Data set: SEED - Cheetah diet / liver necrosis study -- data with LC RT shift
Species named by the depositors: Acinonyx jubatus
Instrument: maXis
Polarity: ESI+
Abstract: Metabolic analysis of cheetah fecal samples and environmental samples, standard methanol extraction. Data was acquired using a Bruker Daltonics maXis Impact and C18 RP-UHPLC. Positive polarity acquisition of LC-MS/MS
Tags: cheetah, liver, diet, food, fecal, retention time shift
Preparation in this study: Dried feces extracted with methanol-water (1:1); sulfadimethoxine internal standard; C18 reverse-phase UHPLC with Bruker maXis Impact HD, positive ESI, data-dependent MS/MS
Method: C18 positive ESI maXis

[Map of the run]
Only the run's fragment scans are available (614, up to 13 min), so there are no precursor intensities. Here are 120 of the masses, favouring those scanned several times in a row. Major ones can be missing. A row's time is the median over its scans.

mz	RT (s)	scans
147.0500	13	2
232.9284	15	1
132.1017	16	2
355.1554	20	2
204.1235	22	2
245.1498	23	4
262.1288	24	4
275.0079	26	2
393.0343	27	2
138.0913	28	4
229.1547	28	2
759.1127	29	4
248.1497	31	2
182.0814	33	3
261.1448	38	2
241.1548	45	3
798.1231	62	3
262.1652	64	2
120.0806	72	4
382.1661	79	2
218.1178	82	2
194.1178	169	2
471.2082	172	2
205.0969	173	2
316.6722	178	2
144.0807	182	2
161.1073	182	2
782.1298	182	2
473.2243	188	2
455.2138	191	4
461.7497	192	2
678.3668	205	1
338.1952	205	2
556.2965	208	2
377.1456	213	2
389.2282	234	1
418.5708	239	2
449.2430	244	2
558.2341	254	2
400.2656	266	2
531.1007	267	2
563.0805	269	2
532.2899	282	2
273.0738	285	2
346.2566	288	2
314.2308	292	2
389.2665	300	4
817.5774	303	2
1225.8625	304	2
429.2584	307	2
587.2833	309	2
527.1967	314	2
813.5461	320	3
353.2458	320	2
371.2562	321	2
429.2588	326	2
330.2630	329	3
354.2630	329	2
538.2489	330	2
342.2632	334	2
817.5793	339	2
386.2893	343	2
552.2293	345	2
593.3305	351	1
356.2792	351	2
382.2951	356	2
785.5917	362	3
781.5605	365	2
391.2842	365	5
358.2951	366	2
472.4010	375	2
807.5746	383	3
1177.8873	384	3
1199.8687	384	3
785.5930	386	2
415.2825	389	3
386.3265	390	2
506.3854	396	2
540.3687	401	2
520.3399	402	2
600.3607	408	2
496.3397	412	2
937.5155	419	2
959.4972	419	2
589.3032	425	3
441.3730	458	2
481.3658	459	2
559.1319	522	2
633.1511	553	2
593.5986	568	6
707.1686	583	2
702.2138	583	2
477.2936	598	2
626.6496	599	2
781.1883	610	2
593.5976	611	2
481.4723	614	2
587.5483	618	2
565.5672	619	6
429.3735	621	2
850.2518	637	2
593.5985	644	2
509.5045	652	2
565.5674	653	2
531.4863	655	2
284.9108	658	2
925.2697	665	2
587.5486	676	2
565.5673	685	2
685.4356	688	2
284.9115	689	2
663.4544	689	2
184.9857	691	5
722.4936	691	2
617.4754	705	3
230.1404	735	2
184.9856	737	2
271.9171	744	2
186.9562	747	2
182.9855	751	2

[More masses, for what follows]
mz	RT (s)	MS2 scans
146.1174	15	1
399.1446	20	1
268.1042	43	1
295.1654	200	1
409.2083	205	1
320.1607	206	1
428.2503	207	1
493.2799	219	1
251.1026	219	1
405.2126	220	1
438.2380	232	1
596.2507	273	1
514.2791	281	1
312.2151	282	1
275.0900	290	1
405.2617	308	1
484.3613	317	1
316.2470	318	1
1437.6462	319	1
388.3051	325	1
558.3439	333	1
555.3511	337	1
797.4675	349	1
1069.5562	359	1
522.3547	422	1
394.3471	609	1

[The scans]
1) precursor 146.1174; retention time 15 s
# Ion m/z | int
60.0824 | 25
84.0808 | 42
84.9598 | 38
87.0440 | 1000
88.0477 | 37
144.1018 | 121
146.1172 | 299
Tentatively Acetylcholine, CC(=O)OCC[N+](C)(C)C (C7H16NO2, [M]+). Estimated probability 0.57.
Annotated peaks: 146.1172 = C7H16NO2+ precursor | 87.0440 = C4H7O2+ (loss of C3H9N) | 84.0808 = C5H10N+ (loss of C2H6O2)
Ranked candidates for C7H16NO2 [M]+: Acetylcholine, CC(=O)OCC[N+](C)(C)C 0.57 | Deoxycarnitine, C[N+](C)(C)CCCC(=O)O 0.09 | not listed 0.34

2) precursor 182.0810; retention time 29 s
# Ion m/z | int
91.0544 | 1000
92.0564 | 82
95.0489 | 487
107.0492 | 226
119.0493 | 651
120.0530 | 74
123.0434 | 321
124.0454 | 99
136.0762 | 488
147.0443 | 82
[M+H]+ of Tyrosine (C9H11NO3); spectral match. NC(Cc1ccc(O)cc1)C(=O)O.
Annotated peaks: 136.0762 = C8H10NO+ tyrosine immonium | 123.0434 = C7H7O2+ (loss of C2H5NO) | 119.0493 = C8H7O+ (loss of CH5NO2) | 107.0492 = C7H7O+ hydroxybenzyl | 95.0489 = C6H7O+ from *c1ccc(O)cc1 | 91.0544 = C7H7+ benzyl/tropylium

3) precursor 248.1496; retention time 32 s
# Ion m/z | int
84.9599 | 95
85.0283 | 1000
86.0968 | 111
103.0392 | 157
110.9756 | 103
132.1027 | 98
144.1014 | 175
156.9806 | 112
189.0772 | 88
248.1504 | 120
Fragments are those of a acylcarnitine. Mass fits CAR 4:0;O, C11H21NO5, as [M+H]+.
Annotated peaks: 248.1504 = C11H22NO5+ precursor | 189.0772 = C8H13O5+ (loss of C3H9N) | 144.1014 = C7H14NO2+ | 132.1027 = C6H14NO2+ | 103.0392 = C4H7O3+ | 86.0968 = C5H12N+ | 85.0283 = C4H5O2+

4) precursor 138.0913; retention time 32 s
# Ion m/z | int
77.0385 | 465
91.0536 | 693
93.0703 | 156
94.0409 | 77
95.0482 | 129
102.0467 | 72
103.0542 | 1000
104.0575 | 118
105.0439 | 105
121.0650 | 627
Tyramine, C8H11NO, [M+H]+, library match (level 2). SMILES c1cc(O)ccc1CCN.
Annotated peaks: 121.0650 = C8H9O+ (loss of NH3) | 103.0542 = C8H7+ (loss of H2O + NH3) | 95.0482 = C6H7O+ (loss of C2H5N) | 93.0703 = C7H9+ (loss of CH3NO) | 91.0536 = C7H7+ benzyl/tropylium | 77.0385 = C6H5+ phenyl

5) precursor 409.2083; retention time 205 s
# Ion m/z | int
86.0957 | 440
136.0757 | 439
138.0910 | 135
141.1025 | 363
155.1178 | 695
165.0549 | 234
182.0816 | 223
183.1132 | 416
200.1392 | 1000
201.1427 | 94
[M+H]+ of C19H28N4O6; a weak lead is Asn-Leu-Tyr, CC(C)CC(NC(=O)C(N)CC(N)=O)C(=O)NC(Cc1ccc(O)cc1)C(=O)O or something close to it. Estimated probability 0.52.
Annotated peaks: 200.1392 = C9H18N3O2+ | 183.1132 = C9H15N2O2+ | 182.0816 = C9H12NO3+ | 165.0549 = C9H9O3+ | 155.1178 = C8H15N2O+ | 141.1025 = C7H13N2O+ | 138.0910 = C8H12NO+ | 136.0757 = C8H10NO+ | 86.0957 = C5H12N+
Ranked candidates for C19H28N4O6 [M+H]+: Asn-Leu-Tyr, CC(C)CC(NC(=O)C(N)CC(N)=O)C(=O)NC(Cc1ccc(O)cc1)C(=O)O 0.42 | Asn-Ile-Tyr, CCC(C)C(NC(=O)C(N)CC(N)=O)C(=O)NC(Cc1ccc(O)cc1)C(=O)O 0.10 | not listed 0.48

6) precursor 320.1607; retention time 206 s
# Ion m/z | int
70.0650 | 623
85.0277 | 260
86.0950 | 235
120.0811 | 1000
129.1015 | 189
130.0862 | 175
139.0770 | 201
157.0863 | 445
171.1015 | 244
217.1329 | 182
[M+H]+ of C16H21N3O4; a weak lead is Pro-Phe-Gly, O=C(O)CNC(=O)C(Cc1ccccc1)NC(=O)C1CCCN1 or something close to it. A better scan would help confirm this. Estimated probability 0.59.
Annotated peaks: 217.1329 = C13H17N2O+ | 171.1015 = C9H15O3+ | 157.0863 = C8H13O3+ | 130.0862 = C6H12NO2+ | 129.1015 = C6H13N2O+ | 120.0811 = C8H10N+ | 86.0950 = C5H12N+ | 85.0277 = C4H5O2+ | 70.0650 = C4H8N+

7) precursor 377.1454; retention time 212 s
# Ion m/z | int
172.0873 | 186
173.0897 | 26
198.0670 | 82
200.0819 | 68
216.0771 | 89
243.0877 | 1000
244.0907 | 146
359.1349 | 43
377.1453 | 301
[M+H]+, C17H20N4O6, c1c(C)c(C)cc2c1nc1c(=O)[nH]c(=O)nc-1n2CC(O)C(O)C(O)CO, Riboflavin [level 2].
Annotated peaks: 377.1453 = C17H21N4O6+ precursor | 359.1349 = C17H19N4O5+ (loss of H2O) | 200.0819 = C11H10N3O+ | 198.0670 = C11H8N3O+ | 172.0873 = C10H10N3+

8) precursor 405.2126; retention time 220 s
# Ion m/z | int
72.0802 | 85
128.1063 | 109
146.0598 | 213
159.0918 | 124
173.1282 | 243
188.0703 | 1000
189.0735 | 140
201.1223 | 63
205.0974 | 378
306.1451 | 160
[M+H]+ of C20H28N4O5; probably CC(C)C(N)C(=O)NC(C(=O)NC(Cc1c[nH]c2ccccc12)C(=O)O)C(C)O or a near isomer. Estimated probability 0.73.
Annotated peaks: 306.1451 = C15H20N3O4+ (loss of C5H9NO) | 205.0974 = C11H13N2O2+ | 201.1223 = C9H17N2O3+ | 188.0703 = C11H10NO2+ | 173.1282 = C8H17N2O2+ | 159.0918 = C10H11N2+ | 146.0598 = C9H8NO+ | 128.1063 = C7H14NO+ | 72.0802 = C4H10N+

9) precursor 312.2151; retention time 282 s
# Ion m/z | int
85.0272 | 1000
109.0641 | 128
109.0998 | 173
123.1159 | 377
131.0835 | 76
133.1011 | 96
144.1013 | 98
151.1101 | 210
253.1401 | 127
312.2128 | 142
acylcarnitine; CAR 10:2; C17H29NO4; [M+H]+.
Annotated peaks: 312.2128 = C17H30NO4+ precursor | 253.1401 = C14H21O4+ (loss of C3H9N) | 151.1101 = C10H15O+ | 144.1013 = C7H14NO2+ | 133.1011 = C10H13+ | 131.0835 = C10H11+ | 123.1159 = C9H15+ | 109.0998 = C8H13+ | 109.0641 = C7H9O+ | 85.0272 = C4H5O2+

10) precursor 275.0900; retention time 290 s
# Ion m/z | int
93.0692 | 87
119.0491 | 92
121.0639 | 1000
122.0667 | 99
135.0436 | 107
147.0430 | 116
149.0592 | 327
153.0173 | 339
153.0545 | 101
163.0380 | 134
Tentatively 6'-Hydroxy-O-desmethylangolensin, CC(C(=O)c1c(O)cc(O)cc1O)c1ccc(O)cc1 (C15H14O5, [M+H]+). Estimated probability 0.65.
Annotated peaks: 163.0380 = C9H7O3+ | 153.0545 = C8H9O3+ | 153.0173 = C7H5O4+ | 149.0592 = C9H9O2+ | 147.0430 = C9H7O2+ | 135.0436 = C8H7O2+ | 121.0639 = C8H9O+ | 119.0491 = C8H7O+ | 93.0692 = C7H9+
Ranked candidates for C15H14O5 [M+H]+: 6'-Hydroxy-O-desmethylangolensin, CC(C(=O)c1c(O)cc(O)cc1O)c1ccc(O)cc1 0.65 | 5'-Hydroxy-O-desmethylangolensin, CC(C(=O)c1cc(O)c(O)cc1O)c1ccc(O)cc1 0.06 | not listed 0.29

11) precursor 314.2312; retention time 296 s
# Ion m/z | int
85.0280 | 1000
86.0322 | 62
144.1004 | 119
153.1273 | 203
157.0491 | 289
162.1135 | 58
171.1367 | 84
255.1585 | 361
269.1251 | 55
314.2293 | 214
CAR 10:1, C17H31NO4, [M+H]+; acylcarnitine by its class-specific fragments.
Annotated peaks: 314.2293 = C17H32NO4+ precursor | 255.1585 = C14H23O4+ (loss of C3H9N) | 171.1367 = C10H19O2+ | 162.1135 = C7H16NO3+ | 157.0491 = C7H9O4+ | 153.1273 = C10H17O+ | 144.1004 = C7H14NO2+ | 85.0280 = C4H5O2+

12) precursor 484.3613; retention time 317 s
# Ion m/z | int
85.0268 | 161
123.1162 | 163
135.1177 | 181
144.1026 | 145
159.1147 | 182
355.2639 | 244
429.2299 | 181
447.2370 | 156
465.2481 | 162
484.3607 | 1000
Level 3: CAR 20:2;O2 | C27H49NO6 | [M+H]+.
Annotated peaks: 484.3607 = C27H50NO6+ precursor | 355.2639 = C24H35O2+ | 159.1147 = C12H15+ | 144.1026 = C7H14NO2+ | 135.1177 = C10H15+ | 123.1162 = C9H15+ | 85.0268 = C4H5O2+

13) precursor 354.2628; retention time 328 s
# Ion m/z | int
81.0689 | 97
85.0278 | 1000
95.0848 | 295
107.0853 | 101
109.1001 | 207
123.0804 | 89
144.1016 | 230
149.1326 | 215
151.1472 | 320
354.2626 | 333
Level 3: CAR 13:2 | C20H35NO4 | [M+H]+.
Annotated peaks: 354.2626 = C20H36NO4+ precursor | 151.1472 = C11H19+ | 149.1326 = C11H17+ | 144.1016 = C7H14NO2+ | 123.0804 = C8H11O+ | 109.1001 = C8H13+ | 107.0853 = C8H11+ | 95.0848 = C7H11+ | 85.0278 = C4H5O2+ | 81.0689 = C6H9+

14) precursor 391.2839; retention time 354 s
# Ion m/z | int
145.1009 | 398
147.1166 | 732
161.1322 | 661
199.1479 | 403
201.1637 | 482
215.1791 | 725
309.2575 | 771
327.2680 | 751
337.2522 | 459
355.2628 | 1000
C24H38O4, seen as [M+H]+. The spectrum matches 12-Ketolithocholic acid, CC12C(=O)CC3C(CCC4CC(O)CCC43C)C1CCC2C(C)CCC(=O)O (MSI level 2).
Annotated peaks: 355.2628 = C24H35O2+ (loss of 2 H2O) | 337.2522 = C24H33O+ (loss of 3 H2O) | 327.2680 = C23H35O+ (loss of CH2O2 + H2O) | 309.2575 = C23H33+ | 215.1791 = C16H23+ | 201.1637 = C15H21+ | 199.1479 = C15H19+ | 161.1322 = C12H17+ | 147.1166 = C11H15+ | 145.1009 = C11H13+

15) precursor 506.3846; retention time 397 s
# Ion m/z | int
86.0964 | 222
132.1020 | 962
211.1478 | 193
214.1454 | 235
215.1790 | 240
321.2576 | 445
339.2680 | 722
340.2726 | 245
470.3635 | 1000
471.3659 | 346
[M+H]+ of C30H51NO5; probably leucinodeoxycholic acid, CC(C)CC(NC(=O)CCC(C)C1CCC2C3CCC4CC(O)CCC4(C)C3CC(O)C12C)C(=O)O or a near isomer. Estimated probability 0.75.
Annotated peaks: 470.3635 = C30H48NO3+ (loss of 2 H2O) | 215.1790 = C16H23+ | 214.1454 = C11H20NO3+ | 211.1478 = C16H19+ | 132.1020 = C6H14NO2+ | 86.0964 = C5H12N+

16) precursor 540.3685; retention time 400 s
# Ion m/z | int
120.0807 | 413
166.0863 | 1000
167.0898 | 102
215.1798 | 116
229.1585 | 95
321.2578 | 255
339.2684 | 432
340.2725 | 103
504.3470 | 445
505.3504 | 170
Neutral formula C33H49NO5 ([M+H]+); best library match Phe-DCA, SMILES CC(CCC(=O)NC(Cc1ccccc1)C(=O)O)C1CCC2C3CCC4CC(O)CCC4(C)C3CC(O)C12C. Alternative with the same formula: Phenylalanine conjugated chenodeoxycholic acid (CC(CCC(=O)NC(Cc1ccccc1)C(=O)O)C1CCC2C3C(O)CC4CC(O)CCC4(C)C3CCC12C).
Annotated peaks: 504.3470 = C33H46NO3+ (loss of 2 H2O) | 339.2684 = C24H35O+ | 321.2578 = C24H33+ | 229.1585 = C16H21O+ | 215.1798 = C16H23+ | 166.0863 = C9H12NO2+ | 120.0807 = C8H10N+

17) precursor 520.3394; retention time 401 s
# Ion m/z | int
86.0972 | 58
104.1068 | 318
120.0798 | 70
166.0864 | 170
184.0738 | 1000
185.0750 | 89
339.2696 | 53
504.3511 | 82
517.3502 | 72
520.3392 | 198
Lipid: LPC 18:2 (C26H50NO7P, [M+H]+).
Annotated peaks: 520.3392 = C26H51NO7P+ precursor | 339.2696 = C24H35O+ | 166.0864 = C9H12NO2+ | 120.0798 = C8H10N+ | 104.1068 = C5H14NO+ | 86.0972 = C5H12N+

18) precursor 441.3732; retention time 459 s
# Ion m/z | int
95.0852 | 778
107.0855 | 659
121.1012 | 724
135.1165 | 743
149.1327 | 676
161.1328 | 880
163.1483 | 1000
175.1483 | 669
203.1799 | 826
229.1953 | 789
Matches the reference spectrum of Soyaspongenol C. Formula C30H48O2, ion [M+H]+, structure CC1(C)C=CC2(C)CCC3(C)C(=CCC4C5(C)CCC(O)C(C)(CO)C5CCC43C)C2C1.
Annotated peaks: 229.1953 = C17H25+ | 203.1799 = C15H23+ | 175.1483 = C13H19+ | 163.1483 = C12H19+ | 161.1328 = C12H17+ | 149.1327 = C11H17+ | 135.1165 = C10H15+ | 121.1012 = C9H13+ | 107.0855 = C8H11+ | 95.0852 = C7H11+

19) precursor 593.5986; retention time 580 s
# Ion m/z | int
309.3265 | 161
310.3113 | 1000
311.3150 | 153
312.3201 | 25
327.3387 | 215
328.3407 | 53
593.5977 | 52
[M+H]+ of C38H76N2O2; probably CCCCCCCCCCCCCCCCCC(=O)NCCNC(=O)CCCCCCCCCCCCCCCCC or a near isomer. Estimated probability 0.75.
Annotated peaks: 593.5977 = C38H77N2O2+ precursor | 327.3387 = C20H43N2O+ | 310.3113 = C20H40NO+ | 309.3265 = C20H41N2+

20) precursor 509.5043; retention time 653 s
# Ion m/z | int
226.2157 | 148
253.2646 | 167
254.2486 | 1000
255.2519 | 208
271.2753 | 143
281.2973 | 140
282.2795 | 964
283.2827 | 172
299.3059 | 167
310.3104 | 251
[M+H]+ of C32H64N2O2; a weak lead is N-[2-(tetradecanoylamino)ethyl]hexadecanamide, CCCCCCCCCCCCCCCC(=O)NCCNC(=O)CCCCCCCCCCCCC or something close to it. Estimated probability 0.50. Likely class: Fatty Acyls.
Annotated peaks: 310.3104 = C20H40NO+ | 299.3059 = C18H39N2O+ | 282.2795 = C18H36NO+ | 281.2973 = C18H37N2+ | 271.2753 = C16H35N2O+ | 254.2486 = C16H32NO+ | 253.2646 = C16H33N2+ | 226.2157 = C14H28NO+

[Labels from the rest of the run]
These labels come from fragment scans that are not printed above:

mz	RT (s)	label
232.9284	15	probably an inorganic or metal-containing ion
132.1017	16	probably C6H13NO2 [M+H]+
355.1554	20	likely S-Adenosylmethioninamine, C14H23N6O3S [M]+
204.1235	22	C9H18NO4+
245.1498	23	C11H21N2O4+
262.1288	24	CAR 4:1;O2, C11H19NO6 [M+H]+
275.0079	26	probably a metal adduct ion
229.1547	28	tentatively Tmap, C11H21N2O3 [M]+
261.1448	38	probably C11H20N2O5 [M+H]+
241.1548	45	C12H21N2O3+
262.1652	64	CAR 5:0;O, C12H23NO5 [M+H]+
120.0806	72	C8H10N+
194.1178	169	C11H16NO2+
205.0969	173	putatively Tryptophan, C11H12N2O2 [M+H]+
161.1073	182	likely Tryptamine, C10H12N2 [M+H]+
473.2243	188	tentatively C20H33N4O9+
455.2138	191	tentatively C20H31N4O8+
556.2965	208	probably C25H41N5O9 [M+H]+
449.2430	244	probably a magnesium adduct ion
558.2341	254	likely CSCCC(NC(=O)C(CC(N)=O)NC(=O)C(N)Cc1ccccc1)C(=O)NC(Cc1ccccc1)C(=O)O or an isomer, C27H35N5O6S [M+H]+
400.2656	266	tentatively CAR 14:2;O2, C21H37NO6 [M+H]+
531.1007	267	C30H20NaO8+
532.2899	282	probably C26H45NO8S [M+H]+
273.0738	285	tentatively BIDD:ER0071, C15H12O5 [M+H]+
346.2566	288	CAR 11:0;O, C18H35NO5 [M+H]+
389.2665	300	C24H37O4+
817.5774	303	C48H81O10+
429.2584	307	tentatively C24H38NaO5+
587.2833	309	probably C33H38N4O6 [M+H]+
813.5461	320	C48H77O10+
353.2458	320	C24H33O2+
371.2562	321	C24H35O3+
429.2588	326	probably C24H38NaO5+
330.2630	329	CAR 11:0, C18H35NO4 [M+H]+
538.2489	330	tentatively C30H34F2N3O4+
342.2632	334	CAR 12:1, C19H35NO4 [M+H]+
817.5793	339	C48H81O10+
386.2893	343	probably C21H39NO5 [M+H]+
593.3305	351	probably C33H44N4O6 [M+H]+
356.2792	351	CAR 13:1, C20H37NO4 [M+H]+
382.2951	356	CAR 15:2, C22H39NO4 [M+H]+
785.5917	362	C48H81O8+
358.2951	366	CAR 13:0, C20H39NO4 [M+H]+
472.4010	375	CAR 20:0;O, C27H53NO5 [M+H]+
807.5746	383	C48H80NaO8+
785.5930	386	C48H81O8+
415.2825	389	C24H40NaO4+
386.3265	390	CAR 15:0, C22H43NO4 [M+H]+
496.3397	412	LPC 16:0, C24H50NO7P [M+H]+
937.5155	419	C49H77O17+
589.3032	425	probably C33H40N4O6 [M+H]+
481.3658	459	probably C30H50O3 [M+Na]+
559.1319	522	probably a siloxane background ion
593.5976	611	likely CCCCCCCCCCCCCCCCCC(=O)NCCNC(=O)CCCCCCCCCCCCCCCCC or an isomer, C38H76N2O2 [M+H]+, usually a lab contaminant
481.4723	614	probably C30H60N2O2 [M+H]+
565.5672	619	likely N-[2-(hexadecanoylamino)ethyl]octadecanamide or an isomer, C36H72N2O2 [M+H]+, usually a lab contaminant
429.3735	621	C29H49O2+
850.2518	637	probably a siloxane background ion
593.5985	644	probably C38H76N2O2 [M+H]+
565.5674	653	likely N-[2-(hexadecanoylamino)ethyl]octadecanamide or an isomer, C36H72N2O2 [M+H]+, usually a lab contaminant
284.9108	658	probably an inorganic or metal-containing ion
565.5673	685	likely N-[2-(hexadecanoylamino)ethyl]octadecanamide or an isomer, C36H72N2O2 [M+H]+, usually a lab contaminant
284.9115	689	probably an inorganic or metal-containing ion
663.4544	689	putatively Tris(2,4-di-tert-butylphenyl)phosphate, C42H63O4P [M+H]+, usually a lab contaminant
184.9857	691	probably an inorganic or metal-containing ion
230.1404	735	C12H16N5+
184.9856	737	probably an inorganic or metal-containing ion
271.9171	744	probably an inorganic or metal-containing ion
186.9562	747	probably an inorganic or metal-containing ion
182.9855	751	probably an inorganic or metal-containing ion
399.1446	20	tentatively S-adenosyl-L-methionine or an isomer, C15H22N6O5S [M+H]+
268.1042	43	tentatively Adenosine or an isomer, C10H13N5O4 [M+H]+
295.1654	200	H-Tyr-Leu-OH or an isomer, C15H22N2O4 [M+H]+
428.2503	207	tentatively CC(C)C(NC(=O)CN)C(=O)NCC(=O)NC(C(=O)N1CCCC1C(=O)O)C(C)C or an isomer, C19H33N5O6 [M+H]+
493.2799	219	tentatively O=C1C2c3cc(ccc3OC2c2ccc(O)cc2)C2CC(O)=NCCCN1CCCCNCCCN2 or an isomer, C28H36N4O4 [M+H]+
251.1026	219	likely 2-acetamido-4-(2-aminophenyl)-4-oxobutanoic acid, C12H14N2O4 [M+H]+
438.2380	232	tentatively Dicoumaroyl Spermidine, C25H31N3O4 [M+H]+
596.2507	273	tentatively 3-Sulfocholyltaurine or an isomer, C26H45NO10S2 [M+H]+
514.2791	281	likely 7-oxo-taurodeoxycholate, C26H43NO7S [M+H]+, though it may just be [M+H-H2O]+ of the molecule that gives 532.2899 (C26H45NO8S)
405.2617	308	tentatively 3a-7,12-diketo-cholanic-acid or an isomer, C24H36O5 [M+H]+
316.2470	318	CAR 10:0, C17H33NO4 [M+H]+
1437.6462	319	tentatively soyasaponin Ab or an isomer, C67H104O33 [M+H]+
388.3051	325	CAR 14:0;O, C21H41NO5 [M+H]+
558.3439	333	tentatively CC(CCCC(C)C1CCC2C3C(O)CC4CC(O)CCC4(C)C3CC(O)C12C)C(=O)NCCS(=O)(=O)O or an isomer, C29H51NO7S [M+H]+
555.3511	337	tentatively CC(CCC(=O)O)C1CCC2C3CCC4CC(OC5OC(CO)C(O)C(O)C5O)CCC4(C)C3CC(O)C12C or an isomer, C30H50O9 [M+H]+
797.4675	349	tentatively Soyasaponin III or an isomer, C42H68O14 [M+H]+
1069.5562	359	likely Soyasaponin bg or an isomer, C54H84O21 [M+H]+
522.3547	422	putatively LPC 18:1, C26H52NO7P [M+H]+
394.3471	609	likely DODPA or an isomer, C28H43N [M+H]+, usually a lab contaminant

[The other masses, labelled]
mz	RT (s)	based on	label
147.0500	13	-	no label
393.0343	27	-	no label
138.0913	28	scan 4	putatively Tyramine, C8H11NO [M+H]+
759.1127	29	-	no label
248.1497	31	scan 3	CAR 4:0;O, C11H21NO5 [M+H]+
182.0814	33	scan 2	putatively Tyrosine, C9H11NO3 [M+H]+
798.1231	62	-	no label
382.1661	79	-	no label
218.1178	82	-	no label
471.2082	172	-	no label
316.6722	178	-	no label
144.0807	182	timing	probably [M+H-NH3]+ of the molecule that gives 161.1073 (likely Tryptamine)
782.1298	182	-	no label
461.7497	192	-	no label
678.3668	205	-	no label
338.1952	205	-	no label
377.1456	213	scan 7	putatively Riboflavin, C17H20N4O6 [M+H]+
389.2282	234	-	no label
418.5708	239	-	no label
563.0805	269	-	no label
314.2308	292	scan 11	CAR 10:1, C17H31NO4 [M+H]+
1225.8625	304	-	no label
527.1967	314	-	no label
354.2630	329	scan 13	CAR 13:2, C20H35NO4 [M+H]+
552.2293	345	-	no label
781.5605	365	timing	probably [2M+H]+ of the molecule that gives 391.2842 (putatively 12-Ketolithocholic acid)
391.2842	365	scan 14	putatively 12-Ketolithocholic acid, C24H38O4 [M+H]+
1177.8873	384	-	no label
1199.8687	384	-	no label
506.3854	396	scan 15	likely leucinodeoxycholic acid or an isomer, C30H51NO5 [M+H]+
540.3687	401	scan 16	putatively Phe-DCA or an isomer, C33H49NO5 [M+H]+
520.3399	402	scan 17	LPC 18:2, C26H50NO7P [M+H]+
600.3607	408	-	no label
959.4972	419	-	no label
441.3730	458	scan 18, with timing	putatively Soyaspongenol C, C30H48O2 [M+H]+, though it may just be [M+H-H2O]+ of the molecule that gives 481.3658 (C30H50O3)
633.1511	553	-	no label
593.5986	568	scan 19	likely CCCCCCCCCCCCCCCCCC(=O)NCCNC(=O)CCCCCCCCCCCCCCCCC or an isomer, C38H76N2O2 [M+H]+, usually a lab contaminant
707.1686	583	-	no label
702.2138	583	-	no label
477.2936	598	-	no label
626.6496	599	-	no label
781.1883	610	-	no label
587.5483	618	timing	probably [M+Na]+ of the molecule that gives 565.5672 (likely N-[2-(hexadecanoylamino)ethyl]octadecanamide or an isomer), usually a lab contaminant
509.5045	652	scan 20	tentatively N-[2-(tetradecanoylamino)ethyl]hexadecanamide or an isomer, C32H64N2O2 [M+H]+, usually a lab contaminant
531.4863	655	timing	probably [M+Na]+ of the molecule that gives 509.5045 (C32H64N2O2), usually a lab contaminant
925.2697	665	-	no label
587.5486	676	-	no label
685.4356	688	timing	probably [M+Na]+ of the molecule that gives 663.4544 (putatively Tris(2,4-di-tert-butylphenyl)phosphate), usually a lab contaminant
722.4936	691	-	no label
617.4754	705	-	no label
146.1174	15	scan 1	tentatively Acetylcholine, C7H16NO2 [M]+
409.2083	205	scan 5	tentatively Asn-Leu-Tyr or an isomer, C19H28N4O6 [M+H]+
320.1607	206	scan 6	tentatively Pro-Phe-Gly or an isomer, C16H21N3O4 [M+H]+
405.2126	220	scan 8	likely CC(C)C(N)C(=O)NC(C(=O)NC(Cc1c[nH]c2ccccc12)C(=O)O)C(C)O or an isomer, C20H28N4O5 [M+H]+
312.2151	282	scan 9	CAR 10:2, C17H29NO4 [M+H]+
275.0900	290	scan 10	tentatively 6'-Hydroxy-O-desmethylangolensin, C15H14O5 [M+H]+
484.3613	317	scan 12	CAR 20:2;O2, C27H49NO6 [M+H]+

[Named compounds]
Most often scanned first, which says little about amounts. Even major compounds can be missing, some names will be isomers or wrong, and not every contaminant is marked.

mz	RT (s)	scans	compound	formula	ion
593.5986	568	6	likely CCCCCCCCCCCCCCCCCC(=O)NCCNC(=O)CCCCCCCCCCCCCCCCC or an isomer, usually a lab contaminant	C38H76N2O2	[M+H]+
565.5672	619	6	likely N-[2-(hexadecanoylamino)ethyl]octadecanamide or an isomer, usually a lab contaminant	C36H72N2O2	[M+H]+
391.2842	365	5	putatively 12-Ketolithocholic acid	C24H38O4	[M+H]+
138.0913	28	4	putatively Tyramine	C8H11NO	[M+H]+
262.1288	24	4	CAR 4:1;O2	C11H19NO6	[M+H]+
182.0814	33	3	putatively Tyrosine	C9H11NO3	[M+H]+
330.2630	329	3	CAR 11:0	C18H35NO4	[M+H]+
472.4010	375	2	CAR 20:0;O	C27H53NO5	[M+H]+
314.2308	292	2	CAR 10:1	C17H31NO4	[M+H]+
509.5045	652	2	tentatively N-[2-(tetradecanoylamino)ethyl]hexadecanamide or an isomer, usually a lab contaminant	C32H64N2O2	[M+H]+
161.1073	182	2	likely Tryptamine	C10H12N2	[M+H]+
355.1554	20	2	likely S-Adenosylmethioninamine	C14H23N6O3S	[M]+
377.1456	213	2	putatively Riboflavin	C17H20N4O6	[M+H]+
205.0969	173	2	putatively Tryptophan	C11H12N2O2	[M+H]+
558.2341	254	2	likely CSCCC(NC(=O)C(CC(N)=O)NC(=O)C(N)Cc1ccccc1)C(=O)NC(Cc1ccccc1)C(=O)O or an isomer	C27H35N5O6S	[M+H]+
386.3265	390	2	CAR 15:0	C22H43NO4	[M+H]+
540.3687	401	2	putatively Phe-DCA or an isomer	C33H49NO5	[M+H]+
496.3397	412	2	LPC 16:0	C24H50NO7P	[M+H]+
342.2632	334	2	CAR 12:1	C19H35NO4	[M+H]+
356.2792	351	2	CAR 13:1	C20H37NO4	[M+H]+
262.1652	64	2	CAR 5:0;O	C12H23NO5	[M+H]+
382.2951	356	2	CAR 15:2	C22H39NO4	[M+H]+
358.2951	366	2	CAR 13:0	C20H39NO4	[M+H]+
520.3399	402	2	LPC 18:2	C26H50NO7P	[M+H]+
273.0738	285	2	tentatively BIDD:ER0071	C15H12O5	[M+H]+
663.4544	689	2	putatively Tris(2,4-di-tert-butylphenyl)phosphate, usually a lab contaminant	C42H63O4P	[M+H]+
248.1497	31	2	CAR 4:0;O	C11H21NO5	[M+H]+
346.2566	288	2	CAR 11:0;O	C18H35NO5	[M+H]+
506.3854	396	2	likely leucinodeoxycholic acid or an isomer	C30H51NO5	[M+H]+
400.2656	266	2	tentatively CAR 14:2;O2	C21H37NO6	[M+H]+
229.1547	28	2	tentatively Tmap	C11H21N2O3	[M]+
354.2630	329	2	CAR 13:2	C20H35NO4	[M+H]+
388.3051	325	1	CAR 14:0;O	C21H41NO5	[M+H]+
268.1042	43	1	tentatively Adenosine or an isomer	C10H13N5O4	[M+H]+
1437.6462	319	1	tentatively soyasaponin Ab or an isomer	C67H104O33	[M+H]+
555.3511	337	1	tentatively CC(CCC(=O)O)C1CCC2C3CCC4CC(OC5OC(CO)C(O)C(O)C5O)CCC4(C)C3CC(O)C12C or an isomer	C30H50O9	[M+H]+
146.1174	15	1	tentatively Acetylcholine	C7H16NO2	[M]+
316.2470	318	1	CAR 10:0	C17H33NO4	[M+H]+
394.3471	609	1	likely DODPA or an isomer, usually a lab contaminant	C28H43N	[M+H]+
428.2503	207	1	tentatively CC(C)C(NC(=O)CN)C(=O)NCC(=O)NC(C(=O)N1CCCC1C(=O)O)C(C)C or an isomer	C19H33N5O6	[M+H]+
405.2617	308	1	tentatively 3a-7,12-diketo-cholanic-acid or an isomer	C24H36O5	[M+H]+
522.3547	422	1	putatively LPC 18:1	C26H52NO7P	[M+H]+
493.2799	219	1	tentatively O=C1C2c3cc(ccc3OC2c2ccc(O)cc2)C2CC(O)=NCCCN1CCCCNCCCN2 or an isomer	C28H36N4O4	[M+H]+
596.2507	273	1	tentatively 3-Sulfocholyltaurine or an isomer	C26H45NO10S2	[M+H]+
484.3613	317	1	CAR 20:2;O2	C27H49NO6	[M+H]+
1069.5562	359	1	likely Soyasaponin bg or an isomer	C54H84O21	[M+H]+
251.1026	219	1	likely 2-acetamido-4-(2-aminophenyl)-4-oxobutanoic acid	C12H14N2O4	[M+H]+
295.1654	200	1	H-Tyr-Leu-OH or an isomer	C15H22N2O4	[M+H]+
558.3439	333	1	tentatively CC(CCCC(C)C1CCC2C3C(O)CC4CC(O)CCC4(C)C3CC(O)C12C)C(=O)NCCS(=O)(=O)O or an isomer	C29H51NO7S	[M+H]+
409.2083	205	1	tentatively Asn-Leu-Tyr or an isomer	C19H28N4O6	[M+H]+
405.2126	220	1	likely CC(C)C(N)C(=O)NC(C(=O)NC(Cc1c[nH]c2ccccc12)C(=O)O)C(C)O or an isomer	C20H28N4O5	[M+H]+
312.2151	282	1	CAR 10:2	C17H29NO4	[M+H]+
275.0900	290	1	tentatively 6'-Hydroxy-O-desmethylangolensin	C15H14O5	[M+H]+
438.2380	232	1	tentatively Dicoumaroyl Spermidine	C25H31N3O4	[M+H]+
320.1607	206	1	tentatively Pro-Phe-Gly or an isomer	C16H21N3O4	[M+H]+
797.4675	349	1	tentatively Soyasaponin III or an isomer	C42H68O14	[M+H]+
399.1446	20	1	tentatively S-adenosyl-L-methionine or an isomer	C15H22N6O5S	[M+H]+